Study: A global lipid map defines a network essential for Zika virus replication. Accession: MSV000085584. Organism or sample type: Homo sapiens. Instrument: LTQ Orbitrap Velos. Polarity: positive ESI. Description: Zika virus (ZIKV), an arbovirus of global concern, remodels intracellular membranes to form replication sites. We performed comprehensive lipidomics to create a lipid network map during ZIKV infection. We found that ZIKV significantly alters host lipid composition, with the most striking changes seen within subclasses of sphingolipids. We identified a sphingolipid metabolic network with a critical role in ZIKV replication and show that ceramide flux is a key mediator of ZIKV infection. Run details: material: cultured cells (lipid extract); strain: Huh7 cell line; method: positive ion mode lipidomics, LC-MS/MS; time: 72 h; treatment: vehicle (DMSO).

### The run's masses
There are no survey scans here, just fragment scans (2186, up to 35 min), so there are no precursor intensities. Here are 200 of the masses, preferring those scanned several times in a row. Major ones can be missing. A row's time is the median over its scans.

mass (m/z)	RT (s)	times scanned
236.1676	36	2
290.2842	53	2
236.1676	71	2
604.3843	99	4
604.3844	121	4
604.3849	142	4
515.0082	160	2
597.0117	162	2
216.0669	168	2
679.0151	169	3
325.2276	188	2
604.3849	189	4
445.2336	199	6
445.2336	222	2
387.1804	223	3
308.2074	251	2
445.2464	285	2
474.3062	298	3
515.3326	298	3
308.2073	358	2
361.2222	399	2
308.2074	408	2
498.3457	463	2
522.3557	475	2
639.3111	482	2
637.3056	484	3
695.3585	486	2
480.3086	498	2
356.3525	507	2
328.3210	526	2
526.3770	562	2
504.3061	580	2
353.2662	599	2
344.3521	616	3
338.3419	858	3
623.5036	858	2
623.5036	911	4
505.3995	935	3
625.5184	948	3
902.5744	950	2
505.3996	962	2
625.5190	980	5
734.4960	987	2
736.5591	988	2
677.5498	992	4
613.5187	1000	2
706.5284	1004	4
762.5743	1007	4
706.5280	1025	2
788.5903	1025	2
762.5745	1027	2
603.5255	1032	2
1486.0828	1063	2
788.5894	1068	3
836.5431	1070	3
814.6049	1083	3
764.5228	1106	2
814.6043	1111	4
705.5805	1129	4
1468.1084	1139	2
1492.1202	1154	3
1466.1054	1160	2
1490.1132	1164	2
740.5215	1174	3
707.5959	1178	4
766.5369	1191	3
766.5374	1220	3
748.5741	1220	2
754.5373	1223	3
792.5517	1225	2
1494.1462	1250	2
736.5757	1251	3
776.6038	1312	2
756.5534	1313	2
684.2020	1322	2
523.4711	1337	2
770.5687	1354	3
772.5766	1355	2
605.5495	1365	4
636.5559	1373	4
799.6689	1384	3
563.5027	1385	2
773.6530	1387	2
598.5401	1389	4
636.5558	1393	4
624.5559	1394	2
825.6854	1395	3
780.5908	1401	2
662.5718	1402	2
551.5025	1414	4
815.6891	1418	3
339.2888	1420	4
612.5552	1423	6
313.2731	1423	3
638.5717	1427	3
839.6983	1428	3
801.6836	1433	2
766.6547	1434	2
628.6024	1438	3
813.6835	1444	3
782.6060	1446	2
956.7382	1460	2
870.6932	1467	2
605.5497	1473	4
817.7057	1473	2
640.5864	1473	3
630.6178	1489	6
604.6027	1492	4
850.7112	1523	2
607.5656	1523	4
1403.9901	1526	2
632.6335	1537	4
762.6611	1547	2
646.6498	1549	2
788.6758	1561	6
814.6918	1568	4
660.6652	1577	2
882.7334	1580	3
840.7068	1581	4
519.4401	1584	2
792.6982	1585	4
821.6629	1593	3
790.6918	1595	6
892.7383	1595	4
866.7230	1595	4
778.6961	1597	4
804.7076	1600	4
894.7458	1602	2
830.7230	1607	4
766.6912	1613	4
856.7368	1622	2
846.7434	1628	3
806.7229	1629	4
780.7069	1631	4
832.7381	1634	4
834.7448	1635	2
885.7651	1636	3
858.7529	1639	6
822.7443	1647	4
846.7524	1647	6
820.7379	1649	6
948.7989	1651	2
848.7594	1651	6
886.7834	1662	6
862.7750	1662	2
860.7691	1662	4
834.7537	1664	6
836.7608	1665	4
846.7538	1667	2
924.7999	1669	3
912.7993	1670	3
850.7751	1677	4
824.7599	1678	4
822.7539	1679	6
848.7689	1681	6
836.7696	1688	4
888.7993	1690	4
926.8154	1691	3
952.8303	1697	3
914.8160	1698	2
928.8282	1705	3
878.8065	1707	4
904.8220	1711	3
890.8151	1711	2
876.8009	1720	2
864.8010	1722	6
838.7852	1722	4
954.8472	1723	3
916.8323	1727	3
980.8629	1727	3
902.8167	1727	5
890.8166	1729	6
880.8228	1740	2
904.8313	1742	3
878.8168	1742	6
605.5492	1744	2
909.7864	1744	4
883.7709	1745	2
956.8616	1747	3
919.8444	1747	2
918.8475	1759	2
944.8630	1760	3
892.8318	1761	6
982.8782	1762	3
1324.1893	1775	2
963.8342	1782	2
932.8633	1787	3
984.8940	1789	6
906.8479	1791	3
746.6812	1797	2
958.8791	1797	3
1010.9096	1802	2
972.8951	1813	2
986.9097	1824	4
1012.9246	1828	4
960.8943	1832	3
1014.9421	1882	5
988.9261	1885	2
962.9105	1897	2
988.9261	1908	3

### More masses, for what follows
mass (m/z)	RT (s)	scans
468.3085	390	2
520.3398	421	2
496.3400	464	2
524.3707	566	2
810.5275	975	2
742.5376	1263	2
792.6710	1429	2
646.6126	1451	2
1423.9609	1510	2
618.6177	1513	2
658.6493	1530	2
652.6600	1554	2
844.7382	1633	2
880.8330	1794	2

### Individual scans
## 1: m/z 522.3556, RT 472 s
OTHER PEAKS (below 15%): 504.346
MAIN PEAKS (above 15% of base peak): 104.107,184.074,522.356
Level 3: LPC 18:1 | C26H52NO7P | [M+H]+.
Peaks:
- 522.356 precursor
- 504.346 C26H51NO6P+ (loss of H2O)
- 184.074 C5H15NO4P+
- 104.107 C5H14NO+

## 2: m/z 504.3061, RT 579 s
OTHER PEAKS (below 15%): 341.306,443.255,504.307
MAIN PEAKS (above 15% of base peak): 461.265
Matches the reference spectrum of LPE 18:0: C23H48NO7P, ion [M+Na]+.
Peaks:
- 504.307 precursor
- 461.265 C21H43NaO7P+ (loss of C2H5N)
- 443.255 C21H41NaO6P+ (loss of C2H7NO)
- 341.306 C21H41O3+ (loss of C2H7NNaO4P)

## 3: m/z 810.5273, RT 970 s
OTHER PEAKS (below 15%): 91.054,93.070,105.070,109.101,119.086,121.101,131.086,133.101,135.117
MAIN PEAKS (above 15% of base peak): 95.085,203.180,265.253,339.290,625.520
Lipid: PS 38:5 (C44H76NO10P, [M+H]+).
Peaks:
- 339.290 C21H39O3+
- 265.253 C18H33O+
- 203.180 C15H23+
- 135.117 C10H15+
- 133.101 C10H13+
- 131.086 C10H11+
- 121.101 C9H13+
- 119.086 C9H11+
- 109.101 C8H13+
- 105.070 C8H9+
- 95.085 C7H11+
- 93.070 C7H9+
- 91.054 C7H7+

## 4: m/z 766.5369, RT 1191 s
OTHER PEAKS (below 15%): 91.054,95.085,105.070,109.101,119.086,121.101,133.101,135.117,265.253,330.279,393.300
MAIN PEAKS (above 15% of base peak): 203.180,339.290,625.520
Level 3: PE 38:5 | C43H76NO8P | [M+H]+. Sum composition; the individual chains are not resolved.
Peaks:
- 625.520 C41H69O4+ (loss of C2H8NO4P)
- 393.300 C24H41O4+
- 339.290 C21H39O3+
- 330.279 C22H36NO+
- 265.253 C18H33O+
- 203.180 C15H23+
- 135.117 C10H15+
- 133.101 C10H13+
- 121.101 C9H13+
- 119.086 C9H11+
- 109.101 C8H13+
- 105.070 C8H9+
- 95.085 C7H11+
- 91.054 C7H7+

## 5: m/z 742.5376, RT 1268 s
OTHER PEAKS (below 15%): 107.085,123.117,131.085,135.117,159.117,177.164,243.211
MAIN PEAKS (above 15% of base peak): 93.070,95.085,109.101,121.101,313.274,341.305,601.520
PE 36:3, C41H76NO8P, [M+H]+; phosphatidylethanolamine by its class-specific fragments. Sum composition; the individual chains are not resolved.
Peaks:
- 601.520 C39H69O4+ (loss of C2H8NO4P)
- 341.305 C21H41O3+
- 313.274 C19H37O3+
- 243.211 C18H27+
- 177.164 C13H21+
- 159.117 C12H15+
- 135.117 C10H15+
- 131.085 C10H11+
- 123.117 C9H15+
- 121.101 C9H13+
- 109.101 C8H13+
- 107.085 C8H11+
- 95.085 C7H11+
- 93.070 C7H9+

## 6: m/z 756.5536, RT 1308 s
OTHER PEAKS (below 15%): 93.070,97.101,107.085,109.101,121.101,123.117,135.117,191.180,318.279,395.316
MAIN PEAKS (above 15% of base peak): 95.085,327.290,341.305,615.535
PE 37:3, C42H78NO8P, [M+H]+; phosphatidylethanolamine by its class-specific fragments.
Peaks:
- 615.535 C40H71O4+ (loss of C2H8NO4P)
- 395.316 C24H43O4+
- 341.305 C21H41O3+
- 327.290 C20H39O3+
- 318.279 C21H36NO+
- 191.180 C14H23+
- 135.117 C10H15+
- 123.117 C9H15+
- 121.101 C9H13+
- 109.101 C8H13+
- 107.085 C8H11+
- 97.101 C7H13+
- 95.085 C7H11+
- 93.070 C7H9+

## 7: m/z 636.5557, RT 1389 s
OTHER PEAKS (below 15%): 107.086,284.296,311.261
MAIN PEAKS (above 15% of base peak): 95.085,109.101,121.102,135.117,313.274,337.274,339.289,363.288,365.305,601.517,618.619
Fragments are those of a diacylglycerol. Mass fits DG 36:3, C39H70O5, as [M+NH4]+.
Peaks:
- 601.517 C39H69O4+ (loss of H2O + NH3)
- 365.305 C23H41O3+
- 363.288 C23H39O3+
- 339.289 C21H39O3+
- 337.274 C21H37O3+
- 313.274 C19H37O3+
- 311.261 C22H33N+•
- 284.296 C18H38NO+
- 135.117 C10H15+
- 121.102 C9H13+
- 109.101 C8H13+
- 107.086 C8H11+
- 95.085 C7H11+

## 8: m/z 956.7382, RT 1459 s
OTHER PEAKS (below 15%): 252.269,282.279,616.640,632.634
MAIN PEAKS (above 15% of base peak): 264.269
A weak lead: Hex2Cer 42:1;O2, C54H103NO13, [M+H-H2O]+.
Peaks:
- 632.634 C42H82NO2+
- 616.640 C42H82NO+
- 282.279 C18H36NO+
- 264.269 C18H34N+
- 252.269 C17H34N+

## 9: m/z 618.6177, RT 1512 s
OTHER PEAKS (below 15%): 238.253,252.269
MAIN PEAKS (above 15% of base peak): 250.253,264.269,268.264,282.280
Lipid: Cer 41:1;O2 (C41H81NO3, [M+H-H2O]+).
Peaks:
- 282.280 C18H36NO+
- 268.264 C17H34NO+
- 264.269 C18H34N+
- 252.269 C17H34N+
- 250.253 C17H32N+
- 238.253 C16H32N+

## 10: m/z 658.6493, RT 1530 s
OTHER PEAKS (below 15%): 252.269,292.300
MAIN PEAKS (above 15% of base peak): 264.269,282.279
The fragments point to ceramide: Cer 18:1;O2/26:1, C44H85NO3, [M+H-H2O]+. Double-bond positions are not determined.
Peaks:
- 292.300 C20H38N+
- 282.279 C18H36NO+
- 264.269 C18H34N+
- 252.269 C17H34N+

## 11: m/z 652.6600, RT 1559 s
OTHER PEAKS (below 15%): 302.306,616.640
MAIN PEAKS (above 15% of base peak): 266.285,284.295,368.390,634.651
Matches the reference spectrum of Cer 42:0;O2: C42H85NO3, ion [M+H]+. Sum composition; the individual chains are not resolved.
Peaks:
- 634.651 C42H84NO2+ (loss of H2O)
- 616.640 C42H82NO+ (loss of 2 H2O)
- 368.390 C24H50NO+
- 302.306 C18H40NO2+
- 284.295 C18H38NO+
- 266.285 C18H36N+

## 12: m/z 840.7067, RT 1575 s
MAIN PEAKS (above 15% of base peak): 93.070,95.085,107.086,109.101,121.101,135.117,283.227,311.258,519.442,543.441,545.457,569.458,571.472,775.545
Lipid: TG 50:6 (C53H90O6, [M+NH4]+).
Peaks:
- 571.472 C37H63O4+
- 569.458 C37H61O4+
- 545.457 C35H61O4+
- 543.441 C35H59O4+
- 519.442 C33H59O4+
- 311.258 C19H35O3+
- 283.227 C17H31O3+
- 135.117 C10H15+
- 121.101 C9H13+
- 109.101 C8H13+
- 107.086 C8H11+
- 95.085 C7H11+
- 93.070 C7H9+

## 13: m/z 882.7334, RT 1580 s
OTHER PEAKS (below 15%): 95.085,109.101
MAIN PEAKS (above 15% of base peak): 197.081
[M+NH4]+ of C59H92O4, probably Ubiquinol, COc1c(O)c(C)c(CC=C(C)CCC=C(C)CCC=C(C)CCC=C(C)CCC=C(C)CCC=C(C)CCC=C(C)CCC=C(C)CCC=C(C)CCC=C(C)C)c(O)c1OC.
Peaks:
- 197.081 C10H13O4+ from *Cc1c(C)c(O)c(OC)c(OC)c1O
- 109.101 C8H13+
- 95.085 C7H11+
Ranked candidates for C59H92O4 [M+NH4]+:
- Ubiquinol, COc1c(O)c(C)c(CC=C(C)CCC=C(C)CCC=C(C)CCC=C(C)CCC=C(C)CCC=C(C)CCC=C(C)CCC=C(C)CCC=C(C)CCC=C(C)C)c(O)c1OC, p=0.73
- not listed, p=0.27

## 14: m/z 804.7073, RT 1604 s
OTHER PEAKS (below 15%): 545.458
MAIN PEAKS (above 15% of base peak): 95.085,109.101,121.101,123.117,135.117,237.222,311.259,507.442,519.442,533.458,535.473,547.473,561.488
Lipid: TG 47:3 (C50H90O6, [M+NH4]+). Only the total of carbons and double bonds is known.
Peaks:
- 561.488 C36H65O4+
- 547.473 C35H63O4+
- 545.458 C35H61O4+
- 535.473 C34H63O4+
- 533.458 C34H61O4+
- 519.442 C33H59O4+
- 507.442 C32H59O4+
- 311.259 C19H35O3+
- 237.222 C16H29O+
- 135.117 C10H15+
- 123.117 C9H15+
- 121.101 C9H13+
- 109.101 C8H13+
- 95.085 C7H11+

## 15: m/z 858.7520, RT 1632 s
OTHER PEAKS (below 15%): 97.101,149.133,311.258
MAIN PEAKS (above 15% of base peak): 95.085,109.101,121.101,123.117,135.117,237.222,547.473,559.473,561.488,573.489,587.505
Level 3: TG 51:4 | C54H96O6 | [M+NH4]+.
Peaks:
- 587.505 C38H67O4+
- 573.489 C37H65O4+
- 561.488 C36H65O4+
- 559.473 C36H63O4+
- 547.473 C35H63O4+
- 311.258 C19H35O3+
- 237.222 C16H29O+
- 149.133 C11H17+
- 135.117 C10H15+
- 123.117 C9H15+
- 121.101 C9H13+
- 109.101 C8H13+
- 97.101 C7H13+
- 95.085 C7H11+

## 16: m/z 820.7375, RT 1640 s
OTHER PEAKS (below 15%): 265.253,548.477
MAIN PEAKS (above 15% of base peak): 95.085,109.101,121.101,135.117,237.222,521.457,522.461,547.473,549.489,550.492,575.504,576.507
triacylglycerol; TG 48:2; C51H94O6; [M+NH4]+.
Peaks:
- 575.504 C37H67O4+
- 549.489 C35H65O4+
- 547.473 C35H63O4+
- 521.457 C33H61O4+
- 265.253 C18H33O+
- 237.222 C16H29O+
- 135.117 C10H15+
- 121.101 C9H13+
- 109.101 C8H13+
- 95.085 C7H11+

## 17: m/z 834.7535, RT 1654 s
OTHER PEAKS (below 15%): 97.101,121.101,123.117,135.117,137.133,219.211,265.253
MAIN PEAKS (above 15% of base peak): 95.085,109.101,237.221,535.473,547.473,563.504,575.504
triacylglycerol; TG 49:2; C52H96O6; [M+NH4]+. Only the total of carbons and double bonds is known.
Peaks:
- 575.504 C37H67O4+
- 563.504 C36H67O4+
- 547.473 C35H63O4+
- 535.473 C34H63O4+
- 265.253 C18H33O+
- 237.221 C16H29O+
- 219.211 C16H27+
- 137.133 C10H17+
- 135.117 C10H15+
- 123.117 C9H15+
- 121.101 C9H13+
- 109.101 C8H13+
- 97.101 C7H13+
- 95.085 C7H11+

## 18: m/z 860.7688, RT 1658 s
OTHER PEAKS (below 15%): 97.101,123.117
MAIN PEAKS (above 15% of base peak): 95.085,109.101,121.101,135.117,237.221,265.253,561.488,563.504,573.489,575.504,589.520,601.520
[M+NH4]+ of TG 51:3, C54H98O6 (rule-based lipid annotation).
Peaks:
- 601.520 C39H69O4+
- 589.520 C38H69O4+
- 575.504 C37H67O4+
- 573.489 C37H65O4+
- 563.504 C36H67O4+
- 561.488 C36H65O4+
- 265.253 C18H33O+
- 237.221 C16H29O+
- 135.117 C10H15+
- 123.117 C9H15+
- 121.101 C9H13+
- 109.101 C8H13+
- 97.101 C7H13+
- 95.085 C7H11+

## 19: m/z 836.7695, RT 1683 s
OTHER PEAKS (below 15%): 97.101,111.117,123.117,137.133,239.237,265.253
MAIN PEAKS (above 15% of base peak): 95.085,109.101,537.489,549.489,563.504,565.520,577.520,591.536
Lipid: TG 49:1 (C52H98O6, [M+NH4]+).
Peaks:
- 591.536 C38H71O4+
- 577.520 C37H69O4+
- 565.520 C36H69O4+
- 563.504 C36H67O4+
- 549.489 C35H65O4+
- 537.489 C34H65O4+
- 265.253 C18H33O+
- 239.237 C16H31O+
- 137.133 C10H17+
- 123.117 C9H15+
- 111.117 C8H15+
- 109.101 C8H13+
- 97.101 C7H13+
- 95.085 C7H11+

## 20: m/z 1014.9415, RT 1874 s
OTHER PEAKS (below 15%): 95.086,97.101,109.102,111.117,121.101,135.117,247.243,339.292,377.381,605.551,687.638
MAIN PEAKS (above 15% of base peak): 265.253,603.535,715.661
Lipid: TG 62:3 (C65H120O6, [M+NH4]+). Sum composition; the individual chains are not resolved.
Peaks:
- 715.661 C47H87O4+
- 605.551 C39H73O4+
- 603.535 C39H71O4+
- 265.253 C18H33O+
- 135.117 C10H15+
- 121.101 C9H13+
- 111.117 C8H15+
- 109.102 C8H13+
- 97.101 C7H13+
- 95.086 C7H11+

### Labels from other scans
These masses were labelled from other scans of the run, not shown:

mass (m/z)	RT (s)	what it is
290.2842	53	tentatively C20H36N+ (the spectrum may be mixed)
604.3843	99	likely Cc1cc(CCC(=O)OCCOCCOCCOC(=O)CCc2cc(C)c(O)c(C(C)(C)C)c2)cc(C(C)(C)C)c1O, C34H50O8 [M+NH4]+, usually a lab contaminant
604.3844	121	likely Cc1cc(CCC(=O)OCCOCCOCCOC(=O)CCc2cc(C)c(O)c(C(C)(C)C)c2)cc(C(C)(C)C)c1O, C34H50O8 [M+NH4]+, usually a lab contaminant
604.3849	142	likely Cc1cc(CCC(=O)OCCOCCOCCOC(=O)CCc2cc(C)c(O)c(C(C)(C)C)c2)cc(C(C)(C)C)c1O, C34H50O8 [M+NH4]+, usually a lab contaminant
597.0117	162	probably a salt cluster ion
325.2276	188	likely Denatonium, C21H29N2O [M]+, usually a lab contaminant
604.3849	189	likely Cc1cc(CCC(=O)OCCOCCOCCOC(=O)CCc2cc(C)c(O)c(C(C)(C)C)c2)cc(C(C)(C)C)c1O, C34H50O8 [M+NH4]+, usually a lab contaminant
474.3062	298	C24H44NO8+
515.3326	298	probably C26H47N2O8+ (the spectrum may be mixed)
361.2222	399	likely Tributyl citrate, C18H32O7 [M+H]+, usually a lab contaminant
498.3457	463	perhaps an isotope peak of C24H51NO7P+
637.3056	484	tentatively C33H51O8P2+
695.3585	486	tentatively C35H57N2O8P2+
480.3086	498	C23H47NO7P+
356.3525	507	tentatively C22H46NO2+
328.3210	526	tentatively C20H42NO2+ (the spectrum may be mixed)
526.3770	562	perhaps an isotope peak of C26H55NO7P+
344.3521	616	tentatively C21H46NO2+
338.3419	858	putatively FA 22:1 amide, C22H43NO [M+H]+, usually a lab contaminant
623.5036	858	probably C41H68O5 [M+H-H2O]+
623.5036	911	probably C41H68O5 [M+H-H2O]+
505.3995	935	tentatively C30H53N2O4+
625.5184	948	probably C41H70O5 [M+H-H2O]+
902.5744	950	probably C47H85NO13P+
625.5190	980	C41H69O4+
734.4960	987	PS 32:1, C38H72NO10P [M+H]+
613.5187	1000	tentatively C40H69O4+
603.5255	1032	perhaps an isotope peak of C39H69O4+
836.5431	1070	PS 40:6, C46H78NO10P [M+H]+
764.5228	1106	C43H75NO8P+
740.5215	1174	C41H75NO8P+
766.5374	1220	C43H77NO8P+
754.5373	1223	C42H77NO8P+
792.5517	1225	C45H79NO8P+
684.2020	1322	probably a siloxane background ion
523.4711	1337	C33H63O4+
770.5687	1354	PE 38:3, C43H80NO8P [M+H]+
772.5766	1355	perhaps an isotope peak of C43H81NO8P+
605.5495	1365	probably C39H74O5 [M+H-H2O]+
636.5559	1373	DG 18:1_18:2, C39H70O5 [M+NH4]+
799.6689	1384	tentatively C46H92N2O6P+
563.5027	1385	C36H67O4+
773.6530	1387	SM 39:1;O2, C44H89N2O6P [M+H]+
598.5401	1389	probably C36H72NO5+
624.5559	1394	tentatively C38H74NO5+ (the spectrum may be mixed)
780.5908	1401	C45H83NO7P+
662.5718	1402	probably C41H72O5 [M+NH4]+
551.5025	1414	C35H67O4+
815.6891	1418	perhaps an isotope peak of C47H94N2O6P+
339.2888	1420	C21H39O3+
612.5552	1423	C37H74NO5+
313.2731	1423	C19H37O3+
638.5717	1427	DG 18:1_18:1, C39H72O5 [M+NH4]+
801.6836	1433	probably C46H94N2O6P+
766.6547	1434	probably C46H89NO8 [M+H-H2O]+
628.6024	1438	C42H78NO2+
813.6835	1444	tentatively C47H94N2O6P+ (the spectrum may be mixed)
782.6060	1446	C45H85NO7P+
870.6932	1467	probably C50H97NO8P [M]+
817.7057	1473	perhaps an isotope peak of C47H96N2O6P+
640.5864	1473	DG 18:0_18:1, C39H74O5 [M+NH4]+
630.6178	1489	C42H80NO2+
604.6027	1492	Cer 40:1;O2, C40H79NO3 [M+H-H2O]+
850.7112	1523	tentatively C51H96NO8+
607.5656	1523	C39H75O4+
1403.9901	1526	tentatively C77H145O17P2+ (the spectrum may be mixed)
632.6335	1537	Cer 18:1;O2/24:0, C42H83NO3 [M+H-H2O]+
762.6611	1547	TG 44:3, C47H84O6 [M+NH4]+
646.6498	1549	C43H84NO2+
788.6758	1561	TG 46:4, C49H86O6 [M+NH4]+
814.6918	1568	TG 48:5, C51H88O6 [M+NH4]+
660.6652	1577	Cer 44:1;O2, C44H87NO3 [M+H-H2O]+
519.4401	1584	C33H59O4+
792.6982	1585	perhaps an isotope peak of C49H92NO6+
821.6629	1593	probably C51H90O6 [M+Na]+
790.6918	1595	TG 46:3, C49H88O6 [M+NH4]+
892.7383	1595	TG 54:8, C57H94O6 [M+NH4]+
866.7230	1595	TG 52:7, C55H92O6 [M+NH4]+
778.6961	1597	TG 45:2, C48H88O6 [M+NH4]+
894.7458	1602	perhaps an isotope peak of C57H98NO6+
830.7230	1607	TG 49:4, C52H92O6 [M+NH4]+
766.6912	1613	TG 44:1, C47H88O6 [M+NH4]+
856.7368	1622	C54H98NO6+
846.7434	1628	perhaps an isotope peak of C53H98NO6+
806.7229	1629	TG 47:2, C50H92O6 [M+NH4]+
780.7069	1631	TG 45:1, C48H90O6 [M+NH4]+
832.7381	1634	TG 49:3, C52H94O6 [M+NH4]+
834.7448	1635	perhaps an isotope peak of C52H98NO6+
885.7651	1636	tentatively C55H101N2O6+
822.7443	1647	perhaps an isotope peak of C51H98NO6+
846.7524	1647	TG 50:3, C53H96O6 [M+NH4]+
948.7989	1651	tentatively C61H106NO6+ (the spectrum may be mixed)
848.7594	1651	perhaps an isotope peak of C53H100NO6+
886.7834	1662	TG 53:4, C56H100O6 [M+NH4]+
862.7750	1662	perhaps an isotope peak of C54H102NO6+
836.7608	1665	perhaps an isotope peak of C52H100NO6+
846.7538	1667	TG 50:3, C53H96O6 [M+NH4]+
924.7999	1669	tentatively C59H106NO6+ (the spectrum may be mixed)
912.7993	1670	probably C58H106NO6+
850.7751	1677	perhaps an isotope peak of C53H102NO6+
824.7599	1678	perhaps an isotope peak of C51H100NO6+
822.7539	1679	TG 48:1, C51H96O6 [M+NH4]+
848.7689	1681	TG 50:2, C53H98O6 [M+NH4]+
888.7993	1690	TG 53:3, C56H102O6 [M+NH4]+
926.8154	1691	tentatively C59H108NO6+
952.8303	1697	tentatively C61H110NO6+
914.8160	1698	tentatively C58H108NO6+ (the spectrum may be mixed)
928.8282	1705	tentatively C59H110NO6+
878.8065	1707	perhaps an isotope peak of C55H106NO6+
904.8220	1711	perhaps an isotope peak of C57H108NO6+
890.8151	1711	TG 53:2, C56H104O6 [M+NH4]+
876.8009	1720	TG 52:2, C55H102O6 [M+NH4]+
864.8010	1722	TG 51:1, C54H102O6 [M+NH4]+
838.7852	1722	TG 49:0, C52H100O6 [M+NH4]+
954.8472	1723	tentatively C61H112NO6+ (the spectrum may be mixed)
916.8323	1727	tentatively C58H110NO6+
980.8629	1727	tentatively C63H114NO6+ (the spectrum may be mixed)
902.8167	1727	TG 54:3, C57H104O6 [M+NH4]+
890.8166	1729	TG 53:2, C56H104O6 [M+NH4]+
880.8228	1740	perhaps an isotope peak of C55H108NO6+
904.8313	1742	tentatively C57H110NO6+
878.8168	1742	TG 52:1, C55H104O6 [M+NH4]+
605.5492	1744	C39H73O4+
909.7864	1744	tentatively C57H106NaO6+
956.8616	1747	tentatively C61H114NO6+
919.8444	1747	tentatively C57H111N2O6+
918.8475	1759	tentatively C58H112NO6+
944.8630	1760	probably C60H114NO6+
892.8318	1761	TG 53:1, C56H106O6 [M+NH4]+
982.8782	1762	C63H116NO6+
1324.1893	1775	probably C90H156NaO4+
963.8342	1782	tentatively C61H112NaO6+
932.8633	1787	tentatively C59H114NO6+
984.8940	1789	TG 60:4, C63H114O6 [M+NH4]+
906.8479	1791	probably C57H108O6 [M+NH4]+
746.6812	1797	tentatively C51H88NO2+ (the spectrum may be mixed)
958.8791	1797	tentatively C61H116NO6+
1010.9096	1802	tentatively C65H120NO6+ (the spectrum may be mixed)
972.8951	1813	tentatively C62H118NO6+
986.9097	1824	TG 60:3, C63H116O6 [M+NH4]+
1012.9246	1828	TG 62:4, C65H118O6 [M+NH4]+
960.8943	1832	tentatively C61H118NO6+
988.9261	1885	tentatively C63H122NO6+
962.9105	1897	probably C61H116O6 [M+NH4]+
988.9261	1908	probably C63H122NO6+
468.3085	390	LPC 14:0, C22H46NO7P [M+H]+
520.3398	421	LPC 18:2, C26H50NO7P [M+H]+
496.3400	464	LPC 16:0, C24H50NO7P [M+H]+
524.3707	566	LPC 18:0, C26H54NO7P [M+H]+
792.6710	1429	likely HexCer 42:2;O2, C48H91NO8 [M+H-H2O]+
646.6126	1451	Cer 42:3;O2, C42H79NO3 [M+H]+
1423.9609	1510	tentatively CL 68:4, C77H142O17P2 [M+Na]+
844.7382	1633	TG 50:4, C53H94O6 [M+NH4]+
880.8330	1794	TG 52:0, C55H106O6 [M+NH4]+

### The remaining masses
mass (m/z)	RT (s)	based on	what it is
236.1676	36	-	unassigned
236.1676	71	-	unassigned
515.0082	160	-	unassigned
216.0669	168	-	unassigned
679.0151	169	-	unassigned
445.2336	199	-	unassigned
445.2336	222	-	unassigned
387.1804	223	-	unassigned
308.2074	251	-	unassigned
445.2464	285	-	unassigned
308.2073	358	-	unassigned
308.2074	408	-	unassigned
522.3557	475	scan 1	LPC 18:1, C26H52NO7P [M+H]+
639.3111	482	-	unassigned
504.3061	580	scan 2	putatively LPE 18:0, C23H48NO7P [M+Na]+
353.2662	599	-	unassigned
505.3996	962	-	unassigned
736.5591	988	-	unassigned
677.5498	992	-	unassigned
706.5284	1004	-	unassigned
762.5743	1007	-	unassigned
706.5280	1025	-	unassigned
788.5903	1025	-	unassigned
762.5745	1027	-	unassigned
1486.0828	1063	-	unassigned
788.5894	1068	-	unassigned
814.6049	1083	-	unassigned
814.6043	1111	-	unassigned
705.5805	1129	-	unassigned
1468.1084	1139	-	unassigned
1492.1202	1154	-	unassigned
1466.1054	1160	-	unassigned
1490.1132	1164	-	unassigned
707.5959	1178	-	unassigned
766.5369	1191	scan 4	PE 38:5, C43H76NO8P [M+H]+
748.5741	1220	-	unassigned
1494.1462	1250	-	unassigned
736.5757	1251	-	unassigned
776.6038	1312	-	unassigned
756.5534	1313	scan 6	PE 37:3, C42H78NO8P [M+H]+
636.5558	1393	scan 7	DG 36:3, C39H70O5 [M+NH4]+
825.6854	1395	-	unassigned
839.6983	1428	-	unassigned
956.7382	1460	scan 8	tentatively Hex2Cer 42:1;O2, C54H103NO13 [M+H-H2O]+
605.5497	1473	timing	probably [M+H-H2O]+ of the molecule that gives 640.5864 (DG 18:0_18:1)
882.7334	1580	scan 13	likely Ubiquinol, C59H92O4 [M+NH4]+
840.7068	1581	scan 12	TG 50:6, C53H90O6 [M+NH4]+
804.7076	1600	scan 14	TG 47:3, C50H90O6 [M+NH4]+
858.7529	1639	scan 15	TG 51:4, C54H96O6 [M+NH4]+
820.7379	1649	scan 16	TG 48:2, C51H94O6 [M+NH4]+
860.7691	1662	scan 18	TG 51:3, C54H98O6 [M+NH4]+
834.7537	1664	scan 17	TG 49:2, C52H96O6 [M+NH4]+
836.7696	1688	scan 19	TG 49:1, C52H98O6 [M+NH4]+
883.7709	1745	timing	probably [M+Na]+ of the molecule that gives 878.8168 (TG 52:1)
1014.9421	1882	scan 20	TG 62:3, C65H120O6 [M+NH4]+
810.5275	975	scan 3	PS 38:5, C44H76NO10P [M+H]+
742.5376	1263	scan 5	PE 36:3, C41H76NO8P [M+H]+
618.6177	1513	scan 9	Cer 41:1;O2, C41H81NO3 [M+H-H2O]+
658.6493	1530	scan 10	Cer 18:1;O2/26:1, C44H85NO3 [M+H-H2O]+
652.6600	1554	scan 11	putatively Cer 42:0;O2, C42H85NO3 [M+H]+

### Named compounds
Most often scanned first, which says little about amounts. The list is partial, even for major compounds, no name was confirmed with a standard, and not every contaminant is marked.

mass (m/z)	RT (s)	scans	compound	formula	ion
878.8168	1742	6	TG 52:1	C55H104O6	[M+NH4]+
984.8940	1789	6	TG 60:4	C63H114O6	[M+NH4]+
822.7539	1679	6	TG 48:1	C51H96O6	[M+NH4]+
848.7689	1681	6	TG 50:2	C53H98O6	[M+NH4]+
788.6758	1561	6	TG 46:4	C49H86O6	[M+NH4]+
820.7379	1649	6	TG 48:2	C51H94O6	[M+NH4]+
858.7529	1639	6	TG 51:4	C54H96O6	[M+NH4]+
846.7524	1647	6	TG 50:3	C53H96O6	[M+NH4]+
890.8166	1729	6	TG 53:2	C56H104O6	[M+NH4]+
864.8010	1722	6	TG 51:1	C54H102O6	[M+NH4]+
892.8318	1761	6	TG 53:1	C56H106O6	[M+NH4]+
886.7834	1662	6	TG 53:4	C56H100O6	[M+NH4]+
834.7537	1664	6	TG 49:2	C52H96O6	[M+NH4]+
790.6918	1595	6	TG 46:3	C49H88O6	[M+NH4]+
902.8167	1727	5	TG 54:3	C57H104O6	[M+NH4]+
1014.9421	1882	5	TG 62:3	C65H120O6	[M+NH4]+
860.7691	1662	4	TG 51:3	C54H98O6	[M+NH4]+
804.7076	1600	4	TG 47:3	C50H90O6	[M+NH4]+
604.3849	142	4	likely Cc1cc(CCC(=O)OCCOCCOCCOC(=O)CCc2cc(C)c(O)c(C(C)(C)C)c2)cc(C(C)(C)C)c1O, usually a lab contaminant	C34H50O8	[M+NH4]+
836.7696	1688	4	TG 49:1	C52H98O6	[M+NH4]+
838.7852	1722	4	TG 49:0	C52H100O6	[M+NH4]+
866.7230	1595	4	TG 52:7	C55H92O6	[M+NH4]+
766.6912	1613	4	TG 44:1	C47H88O6	[M+NH4]+
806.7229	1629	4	TG 47:2	C50H92O6	[M+NH4]+
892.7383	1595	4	TG 54:8	C57H94O6	[M+NH4]+
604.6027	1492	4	Cer 40:1;O2	C40H79NO3	[M+H-H2O]+
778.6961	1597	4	TG 45:2	C48H88O6	[M+NH4]+
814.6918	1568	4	TG 48:5	C51H88O6	[M+NH4]+
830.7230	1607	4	TG 49:4	C52H92O6	[M+NH4]+
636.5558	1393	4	DG 36:3	C39H70O5	[M+NH4]+
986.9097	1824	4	TG 60:3	C63H116O6	[M+NH4]+
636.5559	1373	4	DG 18:1_18:2	C39H70O5	[M+NH4]+
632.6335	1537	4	Cer 18:1;O2/24:0	C42H83NO3	[M+H-H2O]+
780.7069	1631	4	TG 45:1	C48H90O6	[M+NH4]+
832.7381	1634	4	TG 49:3	C52H94O6	[M+NH4]+
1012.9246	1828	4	TG 62:4	C65H118O6	[M+NH4]+
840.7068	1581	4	TG 50:6	C53H90O6	[M+NH4]+
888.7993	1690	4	TG 53:3	C56H102O6	[M+NH4]+
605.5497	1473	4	DG 18:0_18:1	C39H74O5	probably [M+H-H2O]+
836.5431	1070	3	PS 40:6	C46H78NO10P	[M+H]+
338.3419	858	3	putatively FA 22:1 amide, usually a lab contaminant	C22H43NO	[M+H]+
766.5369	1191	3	PE 38:5	C43H76NO8P	[M+H]+
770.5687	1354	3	PE 38:3	C43H80NO8P	[M+H]+
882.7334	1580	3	likely Ubiquinol	C59H92O4	[M+NH4]+
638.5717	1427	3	DG 18:1_18:1	C39H72O5	[M+NH4]+
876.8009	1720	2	TG 52:2	C55H102O6	[M+NH4]+
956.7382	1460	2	tentatively Hex2Cer 42:1;O2	C54H103NO13	[M+H-H2O]+
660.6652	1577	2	Cer 44:1;O2	C44H87NO3	[M+H-H2O]+
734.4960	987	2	PS 32:1	C38H72NO10P	[M+H]+
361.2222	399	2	likely Tributyl citrate, usually a lab contaminant	C18H32O7	[M+H]+
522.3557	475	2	LPC 18:1	C26H52NO7P	[M+H]+
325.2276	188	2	likely Denatonium, usually a lab contaminant	C21H29N2O	[M]+
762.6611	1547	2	TG 44:3	C47H84O6	[M+NH4]+
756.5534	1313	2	PE 37:3	C42H78NO8P	[M+H]+
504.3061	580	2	putatively LPE 18:0	C23H48NO7P	[M+Na]+
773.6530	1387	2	SM 39:1;O2	C44H89N2O6P	[M+H]+
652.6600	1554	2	putatively Cer 42:0;O2	C42H85NO3	[M+H]+
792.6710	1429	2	likely HexCer 42:2;O2	C48H91NO8	[M+H-H2O]+
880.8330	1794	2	TG 52:0	C55H106O6	[M+NH4]+
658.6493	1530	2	Cer 18:1;O2/26:1	C44H85NO3	[M+H-H2O]+
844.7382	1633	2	TG 50:4	C53H94O6	[M+NH4]+
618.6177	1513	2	Cer 41:1;O2	C41H81NO3	[M+H-H2O]+
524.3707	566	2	LPC 18:0	C26H54NO7P	[M+H]+
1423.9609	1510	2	tentatively CL 68:4	C77H142O17P2	[M+Na]+
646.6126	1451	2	Cer 42:3;O2	C42H79NO3	[M+H]+
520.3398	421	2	LPC 18:2	C26H50NO7P	[M+H]+
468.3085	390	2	LPC 14:0	C22H46NO7P	[M+H]+
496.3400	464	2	LPC 16:0	C24H50NO7P	[M+H]+
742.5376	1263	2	PE 36:3	C41H76NO8P	[M+H]+
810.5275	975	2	PS 38:5	C44H76NO10P	[M+H]+